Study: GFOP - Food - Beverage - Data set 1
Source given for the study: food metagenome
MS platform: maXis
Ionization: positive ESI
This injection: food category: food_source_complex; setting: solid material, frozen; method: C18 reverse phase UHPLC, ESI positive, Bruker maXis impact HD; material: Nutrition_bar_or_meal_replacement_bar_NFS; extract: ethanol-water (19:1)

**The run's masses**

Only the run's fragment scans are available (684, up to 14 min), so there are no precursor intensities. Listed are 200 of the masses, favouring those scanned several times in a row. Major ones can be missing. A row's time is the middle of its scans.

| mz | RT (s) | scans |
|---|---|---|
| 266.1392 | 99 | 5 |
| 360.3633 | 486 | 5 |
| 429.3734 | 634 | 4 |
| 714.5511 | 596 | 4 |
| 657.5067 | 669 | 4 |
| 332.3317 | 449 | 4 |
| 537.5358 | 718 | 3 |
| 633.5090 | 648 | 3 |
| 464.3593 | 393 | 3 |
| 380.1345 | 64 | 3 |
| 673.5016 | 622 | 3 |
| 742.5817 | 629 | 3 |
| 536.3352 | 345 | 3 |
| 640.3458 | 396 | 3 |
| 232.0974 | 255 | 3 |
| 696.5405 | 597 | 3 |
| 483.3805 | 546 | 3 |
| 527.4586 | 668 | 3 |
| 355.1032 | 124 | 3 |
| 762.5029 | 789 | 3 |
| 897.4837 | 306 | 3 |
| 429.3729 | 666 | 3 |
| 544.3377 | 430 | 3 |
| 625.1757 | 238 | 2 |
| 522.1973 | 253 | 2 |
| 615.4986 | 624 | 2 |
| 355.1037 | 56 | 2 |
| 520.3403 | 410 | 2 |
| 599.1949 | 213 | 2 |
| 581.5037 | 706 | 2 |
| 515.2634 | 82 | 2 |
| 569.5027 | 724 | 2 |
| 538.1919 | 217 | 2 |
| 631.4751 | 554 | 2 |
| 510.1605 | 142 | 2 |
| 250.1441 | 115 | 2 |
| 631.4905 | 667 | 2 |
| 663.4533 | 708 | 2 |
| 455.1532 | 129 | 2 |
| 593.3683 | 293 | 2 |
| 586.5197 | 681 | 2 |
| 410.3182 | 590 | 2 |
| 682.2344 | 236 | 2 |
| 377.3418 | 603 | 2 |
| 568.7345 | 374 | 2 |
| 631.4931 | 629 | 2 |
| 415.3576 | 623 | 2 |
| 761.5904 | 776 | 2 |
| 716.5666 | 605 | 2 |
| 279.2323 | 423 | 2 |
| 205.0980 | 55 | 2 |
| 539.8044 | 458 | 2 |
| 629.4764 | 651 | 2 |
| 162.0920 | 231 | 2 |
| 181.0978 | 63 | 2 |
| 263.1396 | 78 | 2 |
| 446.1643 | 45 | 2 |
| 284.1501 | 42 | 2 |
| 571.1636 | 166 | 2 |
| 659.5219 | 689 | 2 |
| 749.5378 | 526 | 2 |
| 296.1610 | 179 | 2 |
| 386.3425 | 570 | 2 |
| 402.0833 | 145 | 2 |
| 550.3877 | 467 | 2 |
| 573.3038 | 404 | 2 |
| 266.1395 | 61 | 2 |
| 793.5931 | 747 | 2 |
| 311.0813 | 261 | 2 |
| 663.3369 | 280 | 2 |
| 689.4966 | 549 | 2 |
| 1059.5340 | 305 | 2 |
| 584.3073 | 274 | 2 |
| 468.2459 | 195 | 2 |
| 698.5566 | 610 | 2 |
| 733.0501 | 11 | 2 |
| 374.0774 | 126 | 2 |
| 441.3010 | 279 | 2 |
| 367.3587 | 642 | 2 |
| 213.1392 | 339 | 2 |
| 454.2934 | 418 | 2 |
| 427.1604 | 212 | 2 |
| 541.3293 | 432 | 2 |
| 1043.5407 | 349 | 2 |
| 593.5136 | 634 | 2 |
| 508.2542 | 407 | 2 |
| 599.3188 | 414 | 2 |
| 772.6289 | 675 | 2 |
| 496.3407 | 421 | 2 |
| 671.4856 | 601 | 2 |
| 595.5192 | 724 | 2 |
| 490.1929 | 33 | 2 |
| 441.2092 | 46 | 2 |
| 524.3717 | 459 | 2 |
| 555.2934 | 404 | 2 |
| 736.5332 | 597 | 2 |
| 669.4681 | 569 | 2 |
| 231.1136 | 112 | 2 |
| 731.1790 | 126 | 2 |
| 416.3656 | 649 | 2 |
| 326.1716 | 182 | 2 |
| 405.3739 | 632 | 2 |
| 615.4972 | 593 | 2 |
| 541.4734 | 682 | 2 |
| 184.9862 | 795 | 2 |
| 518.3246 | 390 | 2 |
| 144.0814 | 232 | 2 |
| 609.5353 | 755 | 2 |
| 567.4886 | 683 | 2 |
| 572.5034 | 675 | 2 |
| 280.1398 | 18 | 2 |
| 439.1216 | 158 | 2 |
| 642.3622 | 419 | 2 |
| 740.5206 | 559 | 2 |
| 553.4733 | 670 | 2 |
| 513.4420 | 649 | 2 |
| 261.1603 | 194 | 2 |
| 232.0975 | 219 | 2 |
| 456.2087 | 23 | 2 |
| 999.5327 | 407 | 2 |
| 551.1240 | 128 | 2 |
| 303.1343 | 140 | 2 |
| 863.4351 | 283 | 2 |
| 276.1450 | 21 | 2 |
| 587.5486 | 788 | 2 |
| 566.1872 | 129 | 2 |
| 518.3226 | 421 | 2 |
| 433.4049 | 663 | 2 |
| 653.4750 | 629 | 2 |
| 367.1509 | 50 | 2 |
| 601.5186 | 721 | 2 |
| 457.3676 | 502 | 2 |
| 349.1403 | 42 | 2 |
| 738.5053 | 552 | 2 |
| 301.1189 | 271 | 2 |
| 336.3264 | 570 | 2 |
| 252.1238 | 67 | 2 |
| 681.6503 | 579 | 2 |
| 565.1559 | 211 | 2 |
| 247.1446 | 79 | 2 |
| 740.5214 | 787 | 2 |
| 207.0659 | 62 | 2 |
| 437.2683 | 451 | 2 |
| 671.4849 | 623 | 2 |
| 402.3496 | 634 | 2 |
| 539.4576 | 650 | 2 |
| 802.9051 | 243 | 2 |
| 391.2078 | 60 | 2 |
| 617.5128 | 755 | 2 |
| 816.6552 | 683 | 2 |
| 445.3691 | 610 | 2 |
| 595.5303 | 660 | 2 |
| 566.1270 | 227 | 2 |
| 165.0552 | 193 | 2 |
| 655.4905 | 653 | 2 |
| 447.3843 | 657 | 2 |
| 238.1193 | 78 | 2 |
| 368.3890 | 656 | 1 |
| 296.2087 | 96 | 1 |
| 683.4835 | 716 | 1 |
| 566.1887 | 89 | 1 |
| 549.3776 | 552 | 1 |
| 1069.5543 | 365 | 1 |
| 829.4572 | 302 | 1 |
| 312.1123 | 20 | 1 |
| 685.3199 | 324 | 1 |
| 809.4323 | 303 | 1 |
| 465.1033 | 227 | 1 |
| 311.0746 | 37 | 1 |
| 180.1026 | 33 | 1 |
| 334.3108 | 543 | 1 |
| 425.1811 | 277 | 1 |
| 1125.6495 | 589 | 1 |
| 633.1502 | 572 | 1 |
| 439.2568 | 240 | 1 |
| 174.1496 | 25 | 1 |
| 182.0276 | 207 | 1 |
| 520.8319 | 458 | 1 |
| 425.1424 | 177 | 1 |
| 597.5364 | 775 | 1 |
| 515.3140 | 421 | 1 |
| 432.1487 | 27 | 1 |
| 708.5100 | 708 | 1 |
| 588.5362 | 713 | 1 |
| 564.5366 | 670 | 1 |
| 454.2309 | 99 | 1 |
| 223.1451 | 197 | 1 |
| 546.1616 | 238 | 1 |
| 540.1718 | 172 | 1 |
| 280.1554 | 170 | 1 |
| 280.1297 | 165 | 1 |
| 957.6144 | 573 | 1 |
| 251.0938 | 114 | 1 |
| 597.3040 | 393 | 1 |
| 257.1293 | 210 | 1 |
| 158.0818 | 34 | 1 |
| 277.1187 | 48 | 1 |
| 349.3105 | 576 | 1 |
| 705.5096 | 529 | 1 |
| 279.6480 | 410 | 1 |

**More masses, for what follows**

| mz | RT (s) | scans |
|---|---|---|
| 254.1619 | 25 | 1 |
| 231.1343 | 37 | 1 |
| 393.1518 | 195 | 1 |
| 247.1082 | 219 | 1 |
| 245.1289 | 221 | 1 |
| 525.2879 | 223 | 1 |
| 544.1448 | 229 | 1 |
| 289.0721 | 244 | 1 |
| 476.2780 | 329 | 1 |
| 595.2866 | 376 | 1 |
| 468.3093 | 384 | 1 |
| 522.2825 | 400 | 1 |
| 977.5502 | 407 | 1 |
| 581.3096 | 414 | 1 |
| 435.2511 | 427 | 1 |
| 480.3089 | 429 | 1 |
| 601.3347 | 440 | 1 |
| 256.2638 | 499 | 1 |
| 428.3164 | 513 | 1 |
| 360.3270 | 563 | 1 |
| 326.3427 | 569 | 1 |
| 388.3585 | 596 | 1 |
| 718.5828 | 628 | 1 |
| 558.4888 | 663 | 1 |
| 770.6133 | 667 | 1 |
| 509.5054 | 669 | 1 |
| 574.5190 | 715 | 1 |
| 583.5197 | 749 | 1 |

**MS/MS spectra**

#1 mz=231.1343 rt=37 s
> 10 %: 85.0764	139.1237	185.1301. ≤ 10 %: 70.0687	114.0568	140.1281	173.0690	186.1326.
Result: Tentatively CC(C)C(NN1CCCC1C(=O)O)C(=O)O (C10H18N2O4, [M+H]+). Estimated probability 0.70.
Peak assignments: 85.0764 C4H9N2+ (loss of C6H10O4); 139.1237 C8H15N2+ (loss of C2H4O4); 185.1301 C9H17N2O2+ (loss of CH2O2)
Candidates for C10H18N2O4 [M+H]+, with the chance of each: CC(C)C(NN1CCCC1C(=O)O)C(=O)O (0.70); 2-(1-carboxybutyldiazenyl)pentanoic acid, CCCC(N=NC(CCC)C(=O)O)C(=O)O (0.06); not listed (0.24)

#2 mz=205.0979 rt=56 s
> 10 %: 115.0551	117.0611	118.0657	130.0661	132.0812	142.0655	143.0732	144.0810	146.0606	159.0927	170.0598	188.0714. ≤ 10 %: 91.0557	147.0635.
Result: Tryptophan, C11H12N2O2, [M+H]+, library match (level 2). SMILES NC(Cc1c[nH]c2ccccc12)C(=O)O.
Peak assignments: 115.0551 C9H7+ (loss of C2H6N2O2); 118.0657 C8H8N+ (loss of C3H5NO2); 130.0661 C9H8N+ indolylmethyl (quinolinium); 132.0812 C9H10N+ (loss of C2H3NO2); 142.0655 C10H8N+ (loss of CH5NO2); 143.0732 C10H9N+•; 144.0810 C10H10N+ (loss of CH3NO2); 146.0606 C9H8NO+ (loss of C2H5NO); 159.0927 C10H11N2+ tryptophan immonium; 188.0714 C11H10NO2+ (loss of NH3)

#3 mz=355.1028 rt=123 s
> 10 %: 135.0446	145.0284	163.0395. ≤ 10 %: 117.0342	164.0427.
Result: Level 2: Chlorogenic Acid | C16H18O9 | [M+H]+ | C1(O)(C(=O)O)CC(O)C(O)C(OC(=O)C=Cc2ccc(O)c(O)c2)C1 Ambiguous: Cryptochlorogenic acid (O=C(C=Cc1ccc(O)c(O)c1)OC1C(O)CC(O)(C(=O)O)CC1O) fits too.
Peak assignments: 117.0342 C8H5O+; 135.0446 C8H7O2+; 145.0284 C9H5O2+; 163.0395 C9H7O3+ (loss of C7H12O6)

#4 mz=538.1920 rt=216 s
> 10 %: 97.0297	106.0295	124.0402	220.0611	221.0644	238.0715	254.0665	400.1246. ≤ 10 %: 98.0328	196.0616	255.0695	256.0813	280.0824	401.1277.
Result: [M+H]+ of C25H31NO12; a weak lead is O=C(OCC1(O)COC(OC2C(Oc3ccc(CCO)cc3)OC(CO)C(O)C2O)C1O)c1cccnc1 or something close to it. Estimated probability 0.56. Likely class: Organooxygen compounds.
Peak assignments: 97.0297 C5H5O2+; 106.0295 C6H4NO+; 124.0402 C6H6NO2+; 196.0616 C9H10NO4+; 220.0611 C11H10NO4+; 238.0715 C11H12NO5+; 254.0665 C11H12NO6+; 400.1246 C17H22NO10+ (loss of C8H10O2)

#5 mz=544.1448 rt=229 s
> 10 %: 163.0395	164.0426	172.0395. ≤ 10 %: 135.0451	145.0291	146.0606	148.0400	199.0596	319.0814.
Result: [M+H]+ of C26H25NO12; a weak lead is O=C(C=Cc1ccc(O)c(O)c1)OC1CC(O)(C(=O)O)CC(O)C1OC(=O)CC1(O)C(=O)Nc2ccccc21 or something close to it. Estimated probability 0.50.
Peak assignments: 135.0451 C8H7O2+; 145.0291 C9H5O2+; 146.0606 C9H8NO+; 163.0395 C9H7O3+; 172.0395 C10H6NO2+; 319.0814 C16H15O7+
Candidates for C26H25NO12 [M+H]+, with the chance of each: O=C(C=Cc1ccc(O)c(O)c1)OC1CC(O)(C(=O)O)CC(O)C1OC(=O)CC1(O)C(=O)Nc2ccccc21 (0.21); O=C(C=Cc1ccc(O)c(O)c1)OC1CC(O)(C(=O)O)CC(OC(=O)CC2(O)C(=O)Nc3ccccc32)C1O (0.18); O=C(C=Cc1ccc(O)c(O)c1)OC1C(O)CC(O)(C(=O)O)CC1OC(=O)CC1(O)C(=O)Nc2ccccc21 (in silico) (0.04); not listed (0.57)

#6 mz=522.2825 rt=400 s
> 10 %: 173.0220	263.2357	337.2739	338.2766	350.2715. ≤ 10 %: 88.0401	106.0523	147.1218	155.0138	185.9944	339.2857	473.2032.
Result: Likely the lipid LPS 18:2 (C24H44NO9P, [M+H]+). Estimated probability 0.70.
Peak assignments: 88.0401 C3H6NO2+; 173.0220 C3H10O6P+; 337.2739 C21H37O3+ (loss of C3H8NO6P); 350.2715 C21H36NO3+ (loss of C3H9O6P)

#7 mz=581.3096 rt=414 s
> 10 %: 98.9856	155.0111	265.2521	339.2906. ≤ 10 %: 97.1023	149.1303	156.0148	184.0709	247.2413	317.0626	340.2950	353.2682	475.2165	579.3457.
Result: Tentatively the lipid LPI 18:1 (C27H51O12P, [M+H-H2O]+). This ion alone may not settle the call. Estimated probability 0.58.
Peak assignments: 97.1023 C7H13+; 98.9856 H4O4P+; 155.0111 C3H8O5P+; 339.2906 C21H39O3+

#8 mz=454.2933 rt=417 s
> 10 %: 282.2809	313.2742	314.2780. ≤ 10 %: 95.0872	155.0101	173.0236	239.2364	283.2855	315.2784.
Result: Lipid: LPE 16:0 (C21H44NO7P, [M+H]+). Branching and the place of the chain on the backbone are not determined.
Peak assignments: 155.0101 C3H8O5P+; 282.2809 C18H36NO+ (loss of C3H9O6P); 313.2742 C19H37O3+ (loss of C2H8NO4P)

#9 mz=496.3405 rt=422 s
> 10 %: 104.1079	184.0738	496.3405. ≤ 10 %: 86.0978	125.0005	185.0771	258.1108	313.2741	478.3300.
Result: Fragments are those of a lysophosphatidylcholine. Mass fits LPC 16:0, C24H50NO7P, as [M+H]+.
Peak assignments: 86.0978 C5H12N+; 104.1079 C5H14NO+; 125.0005 C2H6O4P+; 184.0738 C5H15NO4P+; 313.2741 C19H37O3+ (loss of C5H14NO4P); 478.3300 C24H49NO6P+ (loss of H2O); 496.3405 C24H51NO7P+ (precursor)

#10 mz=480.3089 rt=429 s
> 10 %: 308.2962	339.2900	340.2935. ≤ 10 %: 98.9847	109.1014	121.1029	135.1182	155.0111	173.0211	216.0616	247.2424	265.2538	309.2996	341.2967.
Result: Lipid: LPE 18:1 (C23H46NO7P, [M+H]+).
Peak assignments: 265.2538 C18H33O+; 308.2962 C20H38NO+ (loss of C3H9O6P); 339.2900 C21H39O3+ (loss of C2H8NO4P)

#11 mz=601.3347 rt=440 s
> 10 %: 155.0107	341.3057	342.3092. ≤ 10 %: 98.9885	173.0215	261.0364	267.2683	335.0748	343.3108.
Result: Likely the lipid LPI 18:0 (C27H53O12P, [M+H]+). Estimated probability 0.78.
Peak assignments: 155.0107 C3H8O5P+; 335.0748 C9H20O11P+; 341.3057 C21H41O3+

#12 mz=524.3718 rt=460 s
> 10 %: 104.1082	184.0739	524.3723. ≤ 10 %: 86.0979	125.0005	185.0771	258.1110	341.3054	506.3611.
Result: [M+H]+ of LPC 18:0, C26H54NO7P (rule-based lipid annotation).
Peak assignments: 104.1082 C5H14NO+; 125.0005 C2H6O4P+; 184.0739 C5H15NO4P+; 506.3611 C26H53NO6P+ (loss of H2O); 524.3723 C26H55NO7P+ (precursor)

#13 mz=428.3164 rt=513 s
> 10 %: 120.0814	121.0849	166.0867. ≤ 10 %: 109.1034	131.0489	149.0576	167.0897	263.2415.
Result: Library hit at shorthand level: FA 18:2 amide of phenylalanine | C27H41NO3 | [M+H]+.
Peak assignments: 120.0814 C8H10N+; 131.0489 C9H7O+; 166.0867 C9H12NO2+

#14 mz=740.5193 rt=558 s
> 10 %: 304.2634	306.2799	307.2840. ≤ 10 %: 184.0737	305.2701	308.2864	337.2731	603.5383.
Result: Likely LNAPE 18:2/N-18:2, CCCCCC=CCC=CCCCCCCCC(=O)NCCOP(=O)(O)OCC(O)COC(=O)CCCCCCCC=CCC=CCCCCC or a close isomer (C41H74NO8P, [M+H]+). Estimated probability 0.75. Likely class: Glycerophospholipids.
Peak assignments: 306.2799 C20H36NO+

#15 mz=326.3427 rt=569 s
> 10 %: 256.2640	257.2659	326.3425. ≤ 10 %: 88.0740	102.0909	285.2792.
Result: [M+H]+ of C21H43NO; a weak lead is amylamine-C16:0, CCCCCCCCCCCCCCCC(=O)NCCCCC or something close to it. This scan alone may not settle the call. Estimated probability 0.60.
Peak assignments: 102.0909 C5H12NO+; 256.2640 C16H34NO+ (loss of C5H10); 326.3425 C21H44NO+ (precursor)

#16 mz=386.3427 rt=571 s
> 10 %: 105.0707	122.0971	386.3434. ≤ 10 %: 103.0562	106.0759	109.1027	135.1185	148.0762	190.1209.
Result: Tentatively the lipid FA 18:1 amide of phenethylamine (C26H43NO, [M+H]+). Estimated probability 0.65.
Peak assignments: 105.0707 C8H9+; 122.0971 C8H12N+; 386.3434 C26H44NO+ (precursor)

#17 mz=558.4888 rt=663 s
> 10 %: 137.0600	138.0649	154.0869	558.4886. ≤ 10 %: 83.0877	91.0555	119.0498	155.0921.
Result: C36H63NO3, seen as [M+H]+: FA 28:1 amide of dopamine.
Peak assignments: 91.0555 C7H7+; 119.0498 C8H7O+; 137.0600 C8H9O2+; 154.0869 C8H12NO2+; 558.4886 C36H64NO3+ (precursor)

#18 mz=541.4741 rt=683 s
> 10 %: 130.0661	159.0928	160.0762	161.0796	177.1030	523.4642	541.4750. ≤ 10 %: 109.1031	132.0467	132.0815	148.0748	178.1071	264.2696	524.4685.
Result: C35H60N2O2, [M+H]+, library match (level 2). SMILES [nH]1cc(CCNC(=O)CCCCCCCCCCCCCCCCCCCCCCCC)c2cc(O)ccc12 The spectrum does not place double bonds or branches.
Peak assignments: 130.0661 C9H8N+; 132.0815 C9H10N+; 159.0928 C10H11N2+; 160.0762 C10H10NO+; 177.1030 C10H13N2O+; 523.4642 C35H59N2O+ (loss of H2O); 541.4750 C35H61N2O2+ (precursor)

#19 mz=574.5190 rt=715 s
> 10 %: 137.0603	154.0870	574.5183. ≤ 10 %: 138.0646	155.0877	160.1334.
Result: [M+H]+ of C37H67NO3; a weak lead is CCCCCCCCCCCCCCCCCCCCCCCCCCCCC(=O)NCCc1ccc(O)c(O)c1 or something close to it. Estimated probability 0.53.
Peak assignments: 137.0603 C8H9O2+; 154.0870 C8H12NO2+; 160.1334 C8H18NO2+; 574.5183 C37H68NO3+ (precursor)

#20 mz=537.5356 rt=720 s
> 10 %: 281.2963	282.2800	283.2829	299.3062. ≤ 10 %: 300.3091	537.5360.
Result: [M+H]+ of C34H68N2O2; a weak lead is N-[2-(hexadecanoylamino)ethyl]hexadecanamide, CCCCCCCCCCCCCCCC(=O)NCCNC(=O)CCCCCCCCCCCCCCC or something close to it. Estimated probability 0.68.
Peak assignments: 281.2963 C18H37N2+; 282.2800 C18H36NO+; 299.3062 C18H39N2O+; 537.5360 C34H69N2O2+ (precursor)

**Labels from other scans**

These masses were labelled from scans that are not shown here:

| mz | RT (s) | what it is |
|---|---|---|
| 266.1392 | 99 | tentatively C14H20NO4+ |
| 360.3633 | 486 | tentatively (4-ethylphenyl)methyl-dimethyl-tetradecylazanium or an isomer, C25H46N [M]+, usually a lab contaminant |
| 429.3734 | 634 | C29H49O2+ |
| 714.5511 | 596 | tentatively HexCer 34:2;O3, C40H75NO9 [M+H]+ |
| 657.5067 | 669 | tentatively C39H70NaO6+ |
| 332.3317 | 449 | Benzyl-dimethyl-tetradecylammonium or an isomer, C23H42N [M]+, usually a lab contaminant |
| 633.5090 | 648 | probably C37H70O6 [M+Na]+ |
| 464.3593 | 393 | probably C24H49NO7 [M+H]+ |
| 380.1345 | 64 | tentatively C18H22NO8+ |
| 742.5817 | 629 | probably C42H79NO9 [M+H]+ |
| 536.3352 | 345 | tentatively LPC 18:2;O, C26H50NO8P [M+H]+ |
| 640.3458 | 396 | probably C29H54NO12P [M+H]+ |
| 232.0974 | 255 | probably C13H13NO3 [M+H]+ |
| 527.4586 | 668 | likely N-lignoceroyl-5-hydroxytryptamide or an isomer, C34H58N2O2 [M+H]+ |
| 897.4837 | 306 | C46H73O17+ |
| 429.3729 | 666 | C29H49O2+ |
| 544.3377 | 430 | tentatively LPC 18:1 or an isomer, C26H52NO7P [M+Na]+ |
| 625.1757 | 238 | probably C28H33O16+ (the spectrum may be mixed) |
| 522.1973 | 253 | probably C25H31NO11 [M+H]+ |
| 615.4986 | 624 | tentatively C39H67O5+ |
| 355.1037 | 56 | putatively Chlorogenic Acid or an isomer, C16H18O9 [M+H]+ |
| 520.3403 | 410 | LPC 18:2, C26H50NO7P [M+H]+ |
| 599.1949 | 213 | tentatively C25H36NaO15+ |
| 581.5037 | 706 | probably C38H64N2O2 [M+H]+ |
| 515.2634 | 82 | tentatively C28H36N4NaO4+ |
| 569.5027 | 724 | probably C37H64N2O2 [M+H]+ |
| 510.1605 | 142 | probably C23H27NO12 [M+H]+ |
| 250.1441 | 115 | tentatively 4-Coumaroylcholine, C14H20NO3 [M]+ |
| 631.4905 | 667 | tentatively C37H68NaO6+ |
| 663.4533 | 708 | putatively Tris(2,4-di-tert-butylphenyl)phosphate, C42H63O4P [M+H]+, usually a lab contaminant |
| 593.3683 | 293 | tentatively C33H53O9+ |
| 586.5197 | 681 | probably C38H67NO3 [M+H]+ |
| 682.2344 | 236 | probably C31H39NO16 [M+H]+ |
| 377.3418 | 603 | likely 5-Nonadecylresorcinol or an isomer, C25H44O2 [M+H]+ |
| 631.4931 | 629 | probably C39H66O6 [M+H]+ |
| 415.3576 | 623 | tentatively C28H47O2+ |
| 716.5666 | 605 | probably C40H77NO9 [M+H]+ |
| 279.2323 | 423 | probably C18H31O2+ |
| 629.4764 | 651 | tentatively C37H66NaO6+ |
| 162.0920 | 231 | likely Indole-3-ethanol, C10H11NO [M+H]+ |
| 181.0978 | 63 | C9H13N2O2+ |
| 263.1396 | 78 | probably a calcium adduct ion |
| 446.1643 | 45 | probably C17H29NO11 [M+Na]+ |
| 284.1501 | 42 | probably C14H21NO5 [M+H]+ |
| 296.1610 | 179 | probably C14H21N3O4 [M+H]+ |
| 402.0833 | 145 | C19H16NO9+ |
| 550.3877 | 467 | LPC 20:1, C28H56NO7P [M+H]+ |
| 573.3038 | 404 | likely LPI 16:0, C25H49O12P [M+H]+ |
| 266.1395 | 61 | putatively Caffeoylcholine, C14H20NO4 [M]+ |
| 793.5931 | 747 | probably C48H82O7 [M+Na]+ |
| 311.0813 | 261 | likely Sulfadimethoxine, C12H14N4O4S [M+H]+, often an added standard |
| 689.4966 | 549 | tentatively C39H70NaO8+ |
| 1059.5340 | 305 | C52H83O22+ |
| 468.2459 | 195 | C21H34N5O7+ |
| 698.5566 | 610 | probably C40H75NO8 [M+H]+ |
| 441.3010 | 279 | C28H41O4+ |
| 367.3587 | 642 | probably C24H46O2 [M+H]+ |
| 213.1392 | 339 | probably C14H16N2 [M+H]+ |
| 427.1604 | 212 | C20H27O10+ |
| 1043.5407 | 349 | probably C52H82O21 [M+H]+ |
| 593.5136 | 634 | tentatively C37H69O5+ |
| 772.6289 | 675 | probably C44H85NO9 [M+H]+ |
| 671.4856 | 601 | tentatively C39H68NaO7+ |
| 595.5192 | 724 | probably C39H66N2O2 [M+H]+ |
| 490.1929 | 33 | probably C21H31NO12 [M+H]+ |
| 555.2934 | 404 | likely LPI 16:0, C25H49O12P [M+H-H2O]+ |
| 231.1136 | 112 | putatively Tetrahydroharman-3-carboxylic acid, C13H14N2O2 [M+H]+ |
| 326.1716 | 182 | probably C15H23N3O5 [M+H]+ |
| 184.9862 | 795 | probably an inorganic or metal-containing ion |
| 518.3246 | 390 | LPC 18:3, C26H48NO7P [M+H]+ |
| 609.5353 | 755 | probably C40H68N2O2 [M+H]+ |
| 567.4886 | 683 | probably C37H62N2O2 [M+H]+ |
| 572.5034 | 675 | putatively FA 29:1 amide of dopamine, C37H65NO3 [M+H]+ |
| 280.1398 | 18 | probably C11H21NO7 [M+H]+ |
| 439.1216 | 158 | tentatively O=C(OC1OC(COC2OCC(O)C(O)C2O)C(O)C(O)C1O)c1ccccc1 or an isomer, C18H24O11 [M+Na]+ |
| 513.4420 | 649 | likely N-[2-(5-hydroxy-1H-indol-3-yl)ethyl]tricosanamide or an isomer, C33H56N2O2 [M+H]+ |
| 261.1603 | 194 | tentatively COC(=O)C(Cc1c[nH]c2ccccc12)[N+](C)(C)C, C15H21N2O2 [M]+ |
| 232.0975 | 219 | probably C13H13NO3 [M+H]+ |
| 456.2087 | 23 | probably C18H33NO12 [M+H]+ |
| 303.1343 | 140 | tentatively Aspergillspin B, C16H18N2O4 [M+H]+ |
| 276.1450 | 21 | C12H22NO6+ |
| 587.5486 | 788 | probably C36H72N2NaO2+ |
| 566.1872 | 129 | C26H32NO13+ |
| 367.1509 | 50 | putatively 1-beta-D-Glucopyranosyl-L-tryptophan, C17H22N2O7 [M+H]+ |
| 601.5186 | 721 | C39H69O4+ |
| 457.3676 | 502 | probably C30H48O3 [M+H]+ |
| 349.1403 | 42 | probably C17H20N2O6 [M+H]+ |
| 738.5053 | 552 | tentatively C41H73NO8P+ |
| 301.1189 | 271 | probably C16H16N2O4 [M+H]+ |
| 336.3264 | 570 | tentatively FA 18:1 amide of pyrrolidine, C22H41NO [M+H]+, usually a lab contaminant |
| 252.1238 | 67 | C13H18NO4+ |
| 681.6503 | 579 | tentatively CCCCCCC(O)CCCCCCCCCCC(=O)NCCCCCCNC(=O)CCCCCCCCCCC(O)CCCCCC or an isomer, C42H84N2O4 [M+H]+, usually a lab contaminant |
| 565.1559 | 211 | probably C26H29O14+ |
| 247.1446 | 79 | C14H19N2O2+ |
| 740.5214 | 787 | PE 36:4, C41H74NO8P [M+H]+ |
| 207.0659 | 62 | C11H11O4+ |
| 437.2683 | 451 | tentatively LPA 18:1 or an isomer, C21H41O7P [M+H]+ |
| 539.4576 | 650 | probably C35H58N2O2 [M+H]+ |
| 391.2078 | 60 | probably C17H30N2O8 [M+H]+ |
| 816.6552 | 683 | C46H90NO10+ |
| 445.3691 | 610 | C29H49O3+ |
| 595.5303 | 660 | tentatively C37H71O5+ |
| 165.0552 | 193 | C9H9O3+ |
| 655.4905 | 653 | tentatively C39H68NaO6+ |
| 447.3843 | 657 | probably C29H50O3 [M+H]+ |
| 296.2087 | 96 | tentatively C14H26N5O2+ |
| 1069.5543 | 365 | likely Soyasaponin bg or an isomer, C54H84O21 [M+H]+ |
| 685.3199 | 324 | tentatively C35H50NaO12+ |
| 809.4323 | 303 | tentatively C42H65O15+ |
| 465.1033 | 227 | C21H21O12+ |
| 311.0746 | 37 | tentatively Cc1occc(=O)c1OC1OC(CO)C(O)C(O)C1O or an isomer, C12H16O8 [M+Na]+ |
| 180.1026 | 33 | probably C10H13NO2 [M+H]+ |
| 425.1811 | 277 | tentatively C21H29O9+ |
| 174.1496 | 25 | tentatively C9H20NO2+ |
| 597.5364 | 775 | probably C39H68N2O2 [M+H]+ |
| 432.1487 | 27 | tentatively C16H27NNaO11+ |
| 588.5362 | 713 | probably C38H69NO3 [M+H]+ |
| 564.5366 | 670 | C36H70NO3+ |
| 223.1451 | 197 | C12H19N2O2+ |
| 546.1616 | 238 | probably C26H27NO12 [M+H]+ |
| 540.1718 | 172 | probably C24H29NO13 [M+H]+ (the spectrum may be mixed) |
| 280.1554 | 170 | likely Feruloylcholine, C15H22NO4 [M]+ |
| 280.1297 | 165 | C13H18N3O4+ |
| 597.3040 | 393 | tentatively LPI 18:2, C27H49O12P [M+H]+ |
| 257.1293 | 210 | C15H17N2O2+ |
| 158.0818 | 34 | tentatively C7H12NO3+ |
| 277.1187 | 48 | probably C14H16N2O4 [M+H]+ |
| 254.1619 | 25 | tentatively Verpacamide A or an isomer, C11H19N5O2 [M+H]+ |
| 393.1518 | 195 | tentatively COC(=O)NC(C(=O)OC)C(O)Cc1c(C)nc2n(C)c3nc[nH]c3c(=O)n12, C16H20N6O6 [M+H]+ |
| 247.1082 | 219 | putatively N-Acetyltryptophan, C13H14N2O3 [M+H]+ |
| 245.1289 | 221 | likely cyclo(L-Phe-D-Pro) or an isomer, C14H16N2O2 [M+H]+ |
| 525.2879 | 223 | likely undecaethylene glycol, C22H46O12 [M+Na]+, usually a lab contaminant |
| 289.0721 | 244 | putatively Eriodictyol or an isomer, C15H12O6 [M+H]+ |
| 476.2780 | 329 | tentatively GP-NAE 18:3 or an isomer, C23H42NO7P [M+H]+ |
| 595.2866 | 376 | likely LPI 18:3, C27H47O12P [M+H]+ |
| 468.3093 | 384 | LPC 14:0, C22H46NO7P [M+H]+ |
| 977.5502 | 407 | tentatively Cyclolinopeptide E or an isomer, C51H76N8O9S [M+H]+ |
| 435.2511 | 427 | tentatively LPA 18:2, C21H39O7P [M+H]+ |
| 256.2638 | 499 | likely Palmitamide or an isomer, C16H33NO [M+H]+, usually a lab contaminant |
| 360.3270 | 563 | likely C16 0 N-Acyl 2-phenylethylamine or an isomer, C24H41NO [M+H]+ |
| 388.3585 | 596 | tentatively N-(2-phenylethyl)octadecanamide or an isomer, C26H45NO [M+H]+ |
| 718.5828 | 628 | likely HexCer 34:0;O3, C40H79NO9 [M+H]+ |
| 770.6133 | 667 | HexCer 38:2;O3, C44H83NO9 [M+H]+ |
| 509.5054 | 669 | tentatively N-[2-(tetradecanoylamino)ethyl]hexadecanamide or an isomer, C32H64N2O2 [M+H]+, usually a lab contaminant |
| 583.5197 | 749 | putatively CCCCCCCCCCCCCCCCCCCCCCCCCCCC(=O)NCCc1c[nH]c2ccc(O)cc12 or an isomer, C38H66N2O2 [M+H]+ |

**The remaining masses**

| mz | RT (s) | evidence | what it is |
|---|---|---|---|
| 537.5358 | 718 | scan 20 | tentatively N-[2-(hexadecanoylamino)ethyl]hexadecanamide or an isomer, C34H68N2O2 [M+H]+, usually a lab contaminant |
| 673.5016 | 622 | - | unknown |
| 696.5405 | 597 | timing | probably [M+H-H2O]+ of the molecule that gives 714.5511 (tentatively HexCer 34:2;O3) |
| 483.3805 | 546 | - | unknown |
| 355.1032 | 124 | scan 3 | putatively Chlorogenic Acid or an isomer, C16H18O9 [M+H]+ |
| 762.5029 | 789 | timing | probably [M+Na]+ of the molecule that gives 740.5214 (PE 36:4) |
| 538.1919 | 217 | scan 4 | tentatively O=C(OCC1(O)COC(OC2C(Oc3ccc(CCO)cc3)OC(CO)C(O)C2O)C1O)c1cccnc1 or an isomer, C25H31NO12 [M+H]+ |
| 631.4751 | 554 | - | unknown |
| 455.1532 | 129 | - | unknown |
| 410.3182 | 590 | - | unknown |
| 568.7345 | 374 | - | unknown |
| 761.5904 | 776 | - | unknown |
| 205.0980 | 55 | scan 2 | putatively Tryptophan, C11H12N2O2 [M+H]+ |
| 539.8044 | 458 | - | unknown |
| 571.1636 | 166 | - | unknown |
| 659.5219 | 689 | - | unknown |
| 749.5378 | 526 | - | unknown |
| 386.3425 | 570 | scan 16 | tentatively FA 18:1 amide of phenethylamine, C26H43NO [M+H]+ |
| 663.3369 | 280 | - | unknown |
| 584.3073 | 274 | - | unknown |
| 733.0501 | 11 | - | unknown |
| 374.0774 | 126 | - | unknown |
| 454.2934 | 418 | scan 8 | LPE 16:0, C21H44NO7P [M+H]+ |
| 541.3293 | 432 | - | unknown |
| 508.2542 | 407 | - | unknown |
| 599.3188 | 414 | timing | probably [M+H]+ of the molecule that gives 581.3096 (tentatively LPI 18:1) |
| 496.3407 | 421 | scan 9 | LPC 16:0, C24H50NO7P [M+H]+ |
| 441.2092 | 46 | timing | probably [M+NH4]+ of the molecule that gives 446.1643 (C17H29NO11) |
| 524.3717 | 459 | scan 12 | LPC 18:0, C26H54NO7P [M+H]+ |
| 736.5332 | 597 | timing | probably [M+Na]+ of the molecule that gives 714.5511 (tentatively HexCer 34:2;O3) |
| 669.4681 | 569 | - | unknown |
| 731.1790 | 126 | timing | probably [2M+Na]+ of the molecule that gives 355.1032 (putatively Chlorogenic Acid or an isomer) |
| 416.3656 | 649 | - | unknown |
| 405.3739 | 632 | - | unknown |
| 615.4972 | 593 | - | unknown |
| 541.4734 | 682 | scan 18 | putatively CCCCCCCCCCCCCCCCCCCCCCCCC(=O)NCCc1c[nH]c2ccc(O)cc12 or an isomer, C35H60N2O2 [M+H]+ |
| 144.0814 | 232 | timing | probably [M+H-H2O]+ of the molecule that gives 162.0920 (likely Indole-3-ethanol) |
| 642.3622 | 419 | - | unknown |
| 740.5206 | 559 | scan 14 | likely LNAPE 18:2/N-18:2 or an isomer, C41H74NO8P [M+H]+ |
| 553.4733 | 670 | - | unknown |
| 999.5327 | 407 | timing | probably [M+Na]+ of the molecule that gives 977.5502 (tentatively Cyclolinopeptide E or an isomer) |
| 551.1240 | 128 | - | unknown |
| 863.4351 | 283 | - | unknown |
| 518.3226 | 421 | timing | probably [M+Na]+ of the molecule that gives 496.3407 (LPC 16:0) |
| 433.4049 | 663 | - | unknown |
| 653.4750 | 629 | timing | probably [M+Na]+ of the molecule that gives 631.4931 (C39H66O6) |
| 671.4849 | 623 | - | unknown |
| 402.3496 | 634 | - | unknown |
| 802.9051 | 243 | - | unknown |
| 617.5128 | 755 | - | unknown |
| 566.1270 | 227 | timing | probably [M+Na]+ of the molecule that gives 544.1448 (C26H25NO12) |
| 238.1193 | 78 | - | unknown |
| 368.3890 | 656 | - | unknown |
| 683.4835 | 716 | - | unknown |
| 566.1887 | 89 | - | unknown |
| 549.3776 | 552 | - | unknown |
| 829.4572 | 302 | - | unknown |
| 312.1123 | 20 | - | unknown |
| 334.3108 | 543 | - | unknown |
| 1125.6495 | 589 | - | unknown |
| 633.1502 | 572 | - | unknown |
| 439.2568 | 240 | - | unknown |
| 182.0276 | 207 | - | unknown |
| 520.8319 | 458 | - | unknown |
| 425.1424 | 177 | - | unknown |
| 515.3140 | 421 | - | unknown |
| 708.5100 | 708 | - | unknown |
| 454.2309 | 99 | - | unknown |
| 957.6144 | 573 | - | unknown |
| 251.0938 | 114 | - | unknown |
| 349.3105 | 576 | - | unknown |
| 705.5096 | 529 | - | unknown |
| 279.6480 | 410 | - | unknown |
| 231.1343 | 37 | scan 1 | tentatively CC(C)C(NN1CCCC1C(=O)O)C(=O)O, C10H18N2O4 [M+H]+ |
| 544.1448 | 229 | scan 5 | tentatively O=C(C=Cc1ccc(O)c(O)c1)OC1CC(O)(C(=O)O)CC(O)C1OC(=O)CC1(O)C(=O)Nc2ccccc21 or an isomer, C26H25NO12 [M+H]+ |
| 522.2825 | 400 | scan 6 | likely LPS 18:2, C24H44NO9P [M+H]+ |
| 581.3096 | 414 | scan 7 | tentatively LPI 18:1, C27H51O12P [M+H-H2O]+ |
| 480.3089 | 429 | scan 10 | LPE 18:1, C23H46NO7P [M+H]+ |
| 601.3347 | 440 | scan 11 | likely LPI 18:0, C27H53O12P [M+H]+ |
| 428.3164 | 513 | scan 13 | putatively FA 18:2 amide of phenylalanine, C27H41NO3 [M+H]+ |
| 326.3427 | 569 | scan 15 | tentatively amylamine-C16:0 or an isomer, C21H43NO [M+H]+, usually a lab contaminant |
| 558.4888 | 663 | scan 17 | putatively FA 28:1 amide of dopamine, C36H63NO3 [M+H]+ |
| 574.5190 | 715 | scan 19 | tentatively CCCCCCCCCCCCCCCCCCCCCCCCCCCCC(=O)NCCc1ccc(O)c(O)c1 or an isomer, C37H67NO3 [M+H]+ |

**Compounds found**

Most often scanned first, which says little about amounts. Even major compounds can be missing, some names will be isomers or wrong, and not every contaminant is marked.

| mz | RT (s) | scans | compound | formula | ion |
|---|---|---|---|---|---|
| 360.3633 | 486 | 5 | tentatively (4-ethylphenyl)methyl-dimethyl-tetradecylazanium or an isomer, usually a lab contaminant | C25H46N | [M]+ |
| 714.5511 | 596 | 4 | tentatively HexCer 34:2;O3 | C40H75NO9 | [M+H]+ |
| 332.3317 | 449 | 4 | Benzyl-dimethyl-tetradecylammonium or an isomer, usually a lab contaminant | C23H42N | [M]+ |
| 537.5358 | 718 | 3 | tentatively N-[2-(hexadecanoylamino)ethyl]hexadecanamide or an isomer, usually a lab contaminant | C34H68N2O2 | [M+H]+ |
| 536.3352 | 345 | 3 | tentatively LPC 18:2;O | C26H50NO8P | [M+H]+ |
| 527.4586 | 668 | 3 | likely N-lignoceroyl-5-hydroxytryptamide or an isomer | C34H58N2O2 | [M+H]+ |
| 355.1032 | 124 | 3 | putatively Chlorogenic Acid or an isomer | C16H18O9 | [M+H]+ |
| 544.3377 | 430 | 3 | tentatively LPC 18:1 or an isomer | C26H52NO7P | [M+Na]+ |
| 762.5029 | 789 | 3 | PE 36:4 | C41H74NO8P | probably [M+Na]+ |
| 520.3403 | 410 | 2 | LPC 18:2 | C26H50NO7P | [M+H]+ |
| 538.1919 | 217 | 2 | tentatively O=C(OCC1(O)COC(OC2C(Oc3ccc(CCO)cc3)OC(CO)C(O)C2O)C1O)c1cccnc1 or an isomer | C25H31NO12 | [M+H]+ |
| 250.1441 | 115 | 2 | tentatively 4-Coumaroylcholine | C14H20NO3 | [M]+ |
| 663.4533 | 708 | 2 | putatively Tris(2,4-di-tert-butylphenyl)phosphate, usually a lab contaminant | C42H63O4P | [M+H]+ |
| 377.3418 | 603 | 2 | likely 5-Nonadecylresorcinol or an isomer | C25H44O2 | [M+H]+ |
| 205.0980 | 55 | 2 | putatively Tryptophan | C11H12N2O2 | [M+H]+ |
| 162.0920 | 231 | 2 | likely Indole-3-ethanol | C10H11NO | [M+H]+ |
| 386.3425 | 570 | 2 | tentatively FA 18:1 amide of phenethylamine | C26H43NO | [M+H]+ |
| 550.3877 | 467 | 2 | LPC 20:1 | C28H56NO7P | [M+H]+ |
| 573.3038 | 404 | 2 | likely LPI 16:0 | C25H49O12P | [M+H]+ |
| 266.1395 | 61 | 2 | putatively Caffeoylcholine | C14H20NO4 | [M]+ |
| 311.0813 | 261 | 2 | likely Sulfadimethoxine, often an added standard | C12H14N4O4S | [M+H]+ |
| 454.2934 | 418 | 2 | LPE 16:0 | C21H44NO7P | [M+H]+ |
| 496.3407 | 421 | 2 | LPC 16:0 | C24H50NO7P | [M+H]+ |
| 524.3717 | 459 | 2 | LPC 18:0 | C26H54NO7P | [M+H]+ |
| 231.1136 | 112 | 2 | putatively Tetrahydroharman-3-carboxylic acid | C13H14N2O2 | [M+H]+ |
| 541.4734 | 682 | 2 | putatively CCCCCCCCCCCCCCCCCCCCCCCCC(=O)NCCc1c[nH]c2ccc(O)cc12 or an isomer | C35H60N2O2 | [M+H]+ |
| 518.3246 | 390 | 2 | LPC 18:3 | C26H48NO7P | [M+H]+ |
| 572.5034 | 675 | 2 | putatively FA 29:1 amide of dopamine | C37H65NO3 | [M+H]+ |
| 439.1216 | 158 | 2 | tentatively O=C(OC1OC(COC2OCC(O)C(O)C2O)C(O)C(O)C1O)c1ccccc1 or an isomer | C18H24O11 | [M+Na]+ |
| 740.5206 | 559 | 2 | likely LNAPE 18:2/N-18:2 or an isomer | C41H74NO8P | [M+H]+ |
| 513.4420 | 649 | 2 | likely N-[2-(5-hydroxy-1H-indol-3-yl)ethyl]tricosanamide or an isomer | C33H56N2O2 | [M+H]+ |
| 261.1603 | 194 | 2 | tentatively COC(=O)C(Cc1c[nH]c2ccccc12)[N+](C)(C)C | C15H21N2O2 | [M]+ |
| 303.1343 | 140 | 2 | tentatively Aspergillspin B | C16H18N2O4 | [M+H]+ |
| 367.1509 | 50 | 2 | putatively 1-beta-D-Glucopyranosyl-L-tryptophan | C17H22N2O7 | [M+H]+ |
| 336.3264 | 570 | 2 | tentatively FA 18:1 amide of pyrrolidine, usually a lab contaminant | C22H41NO | [M+H]+ |
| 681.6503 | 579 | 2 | tentatively CCCCCCC(O)CCCCCCCCCCC(=O)NCCCCCCNC(=O)CCCCCCCCCCC(O)CCCCCC or an isomer, usually a lab contaminant | C42H84N2O4 | [M+H]+ |
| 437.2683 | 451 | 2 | tentatively LPA 18:1 or an isomer | C21H41O7P | [M+H]+ |
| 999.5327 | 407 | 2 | tentatively Cyclolinopeptide E or an isomer | C51H76N8O9S | probably [M+Na]+ |
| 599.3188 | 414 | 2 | tentatively LPI 18:1 | C27H51O12P | probably [M+H]+ |
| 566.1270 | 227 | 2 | tentatively O=C(C=Cc1ccc(O)c(O)c1)OC1CC(O)(C(=O)O)CC(O)C1OC(=O)CC1(O)C(=O)Nc2ccccc21 or an isomer | C26H25NO12 | probably [M+Na]+ |
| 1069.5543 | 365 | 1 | likely Soyasaponin bg or an isomer | C54H84O21 | [M+H]+ |
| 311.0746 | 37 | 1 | tentatively Cc1occc(=O)c1OC1OC(CO)C(O)C(O)C1O or an isomer | C12H16O8 | [M+Na]+ |
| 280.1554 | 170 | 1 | likely Feruloylcholine | C15H22NO4 | [M]+ |
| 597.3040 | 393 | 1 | tentatively LPI 18:2 | C27H49O12P | [M+H]+ |
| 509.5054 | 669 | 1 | tentatively N-[2-(tetradecanoylamino)ethyl]hexadecanamide or an isomer, usually a lab contaminant | C32H64N2O2 | [M+H]+ |
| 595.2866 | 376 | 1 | likely LPI 18:3 | C27H47O12P | [M+H]+ |
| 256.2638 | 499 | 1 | likely Palmitamide or an isomer, usually a lab contaminant | C16H33NO | [M+H]+ |
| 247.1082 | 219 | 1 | putatively N-Acetyltryptophan | C13H14N2O3 | [M+H]+ |
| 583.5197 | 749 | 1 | putatively CCCCCCCCCCCCCCCCCCCCCCCCCCCC(=O)NCCc1c[nH]c2ccc(O)cc12 or an isomer | C38H66N2O2 | [M+H]+ |
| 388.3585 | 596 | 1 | tentatively N-(2-phenylethyl)octadecanamide or an isomer | C26H45NO | [M+H]+ |
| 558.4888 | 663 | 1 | putatively FA 28:1 amide of dopamine | C36H63NO3 | [M+H]+ |
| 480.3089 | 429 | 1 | LPE 18:1 | C23H46NO7P | [M+H]+ |
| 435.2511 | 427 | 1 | tentatively LPA 18:2 | C21H39O7P | [M+H]+ |
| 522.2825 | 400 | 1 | likely LPS 18:2 | C24H44NO9P | [M+H]+ |
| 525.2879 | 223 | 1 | likely undecaethylene glycol, usually a lab contaminant | C22H46O12 | [M+Na]+ |
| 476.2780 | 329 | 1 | tentatively GP-NAE 18:3 or an isomer | C23H42NO7P | [M+H]+ |
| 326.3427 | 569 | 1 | tentatively amylamine-C16:0 or an isomer, usually a lab contaminant | C21H43NO | [M+H]+ |
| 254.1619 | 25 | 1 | tentatively Verpacamide A or an isomer | C11H19N5O2 | [M+H]+ |
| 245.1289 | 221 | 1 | likely cyclo(L-Phe-D-Pro) or an isomer | C14H16N2O2 | [M+H]+ |
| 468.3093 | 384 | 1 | LPC 14:0 | C22H46NO7P | [M+H]+ |
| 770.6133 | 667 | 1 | HexCer 38:2;O3 | C44H83NO9 | [M+H]+ |
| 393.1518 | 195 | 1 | tentatively COC(=O)NC(C(=O)OC)C(O)Cc1c(C)nc2n(C)c3nc[nH]c3c(=O)n12 | C16H20N6O6 | [M+H]+ |
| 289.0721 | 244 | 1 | putatively Eriodictyol or an isomer | C15H12O6 | [M+H]+ |
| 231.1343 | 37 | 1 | tentatively CC(C)C(NN1CCCC1C(=O)O)C(=O)O | C10H18N2O4 | [M+H]+ |
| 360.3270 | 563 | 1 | likely C16 0 N-Acyl 2-phenylethylamine or an isomer | C24H41NO | [M+H]+ |
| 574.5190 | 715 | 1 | tentatively CCCCCCCCCCCCCCCCCCCCCCCCCCCCC(=O)NCCc1ccc(O)c(O)c1 or an isomer | C37H67NO3 | [M+H]+ |
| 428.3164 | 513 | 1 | putatively FA 18:2 amide of phenylalanine | C27H41NO3 | [M+H]+ |
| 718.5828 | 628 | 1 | likely HexCer 34:0;O3 | C40H79NO9 | [M+H]+ |
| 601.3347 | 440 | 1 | likely LPI 18:0 | C27H53O12P | [M+H]+ |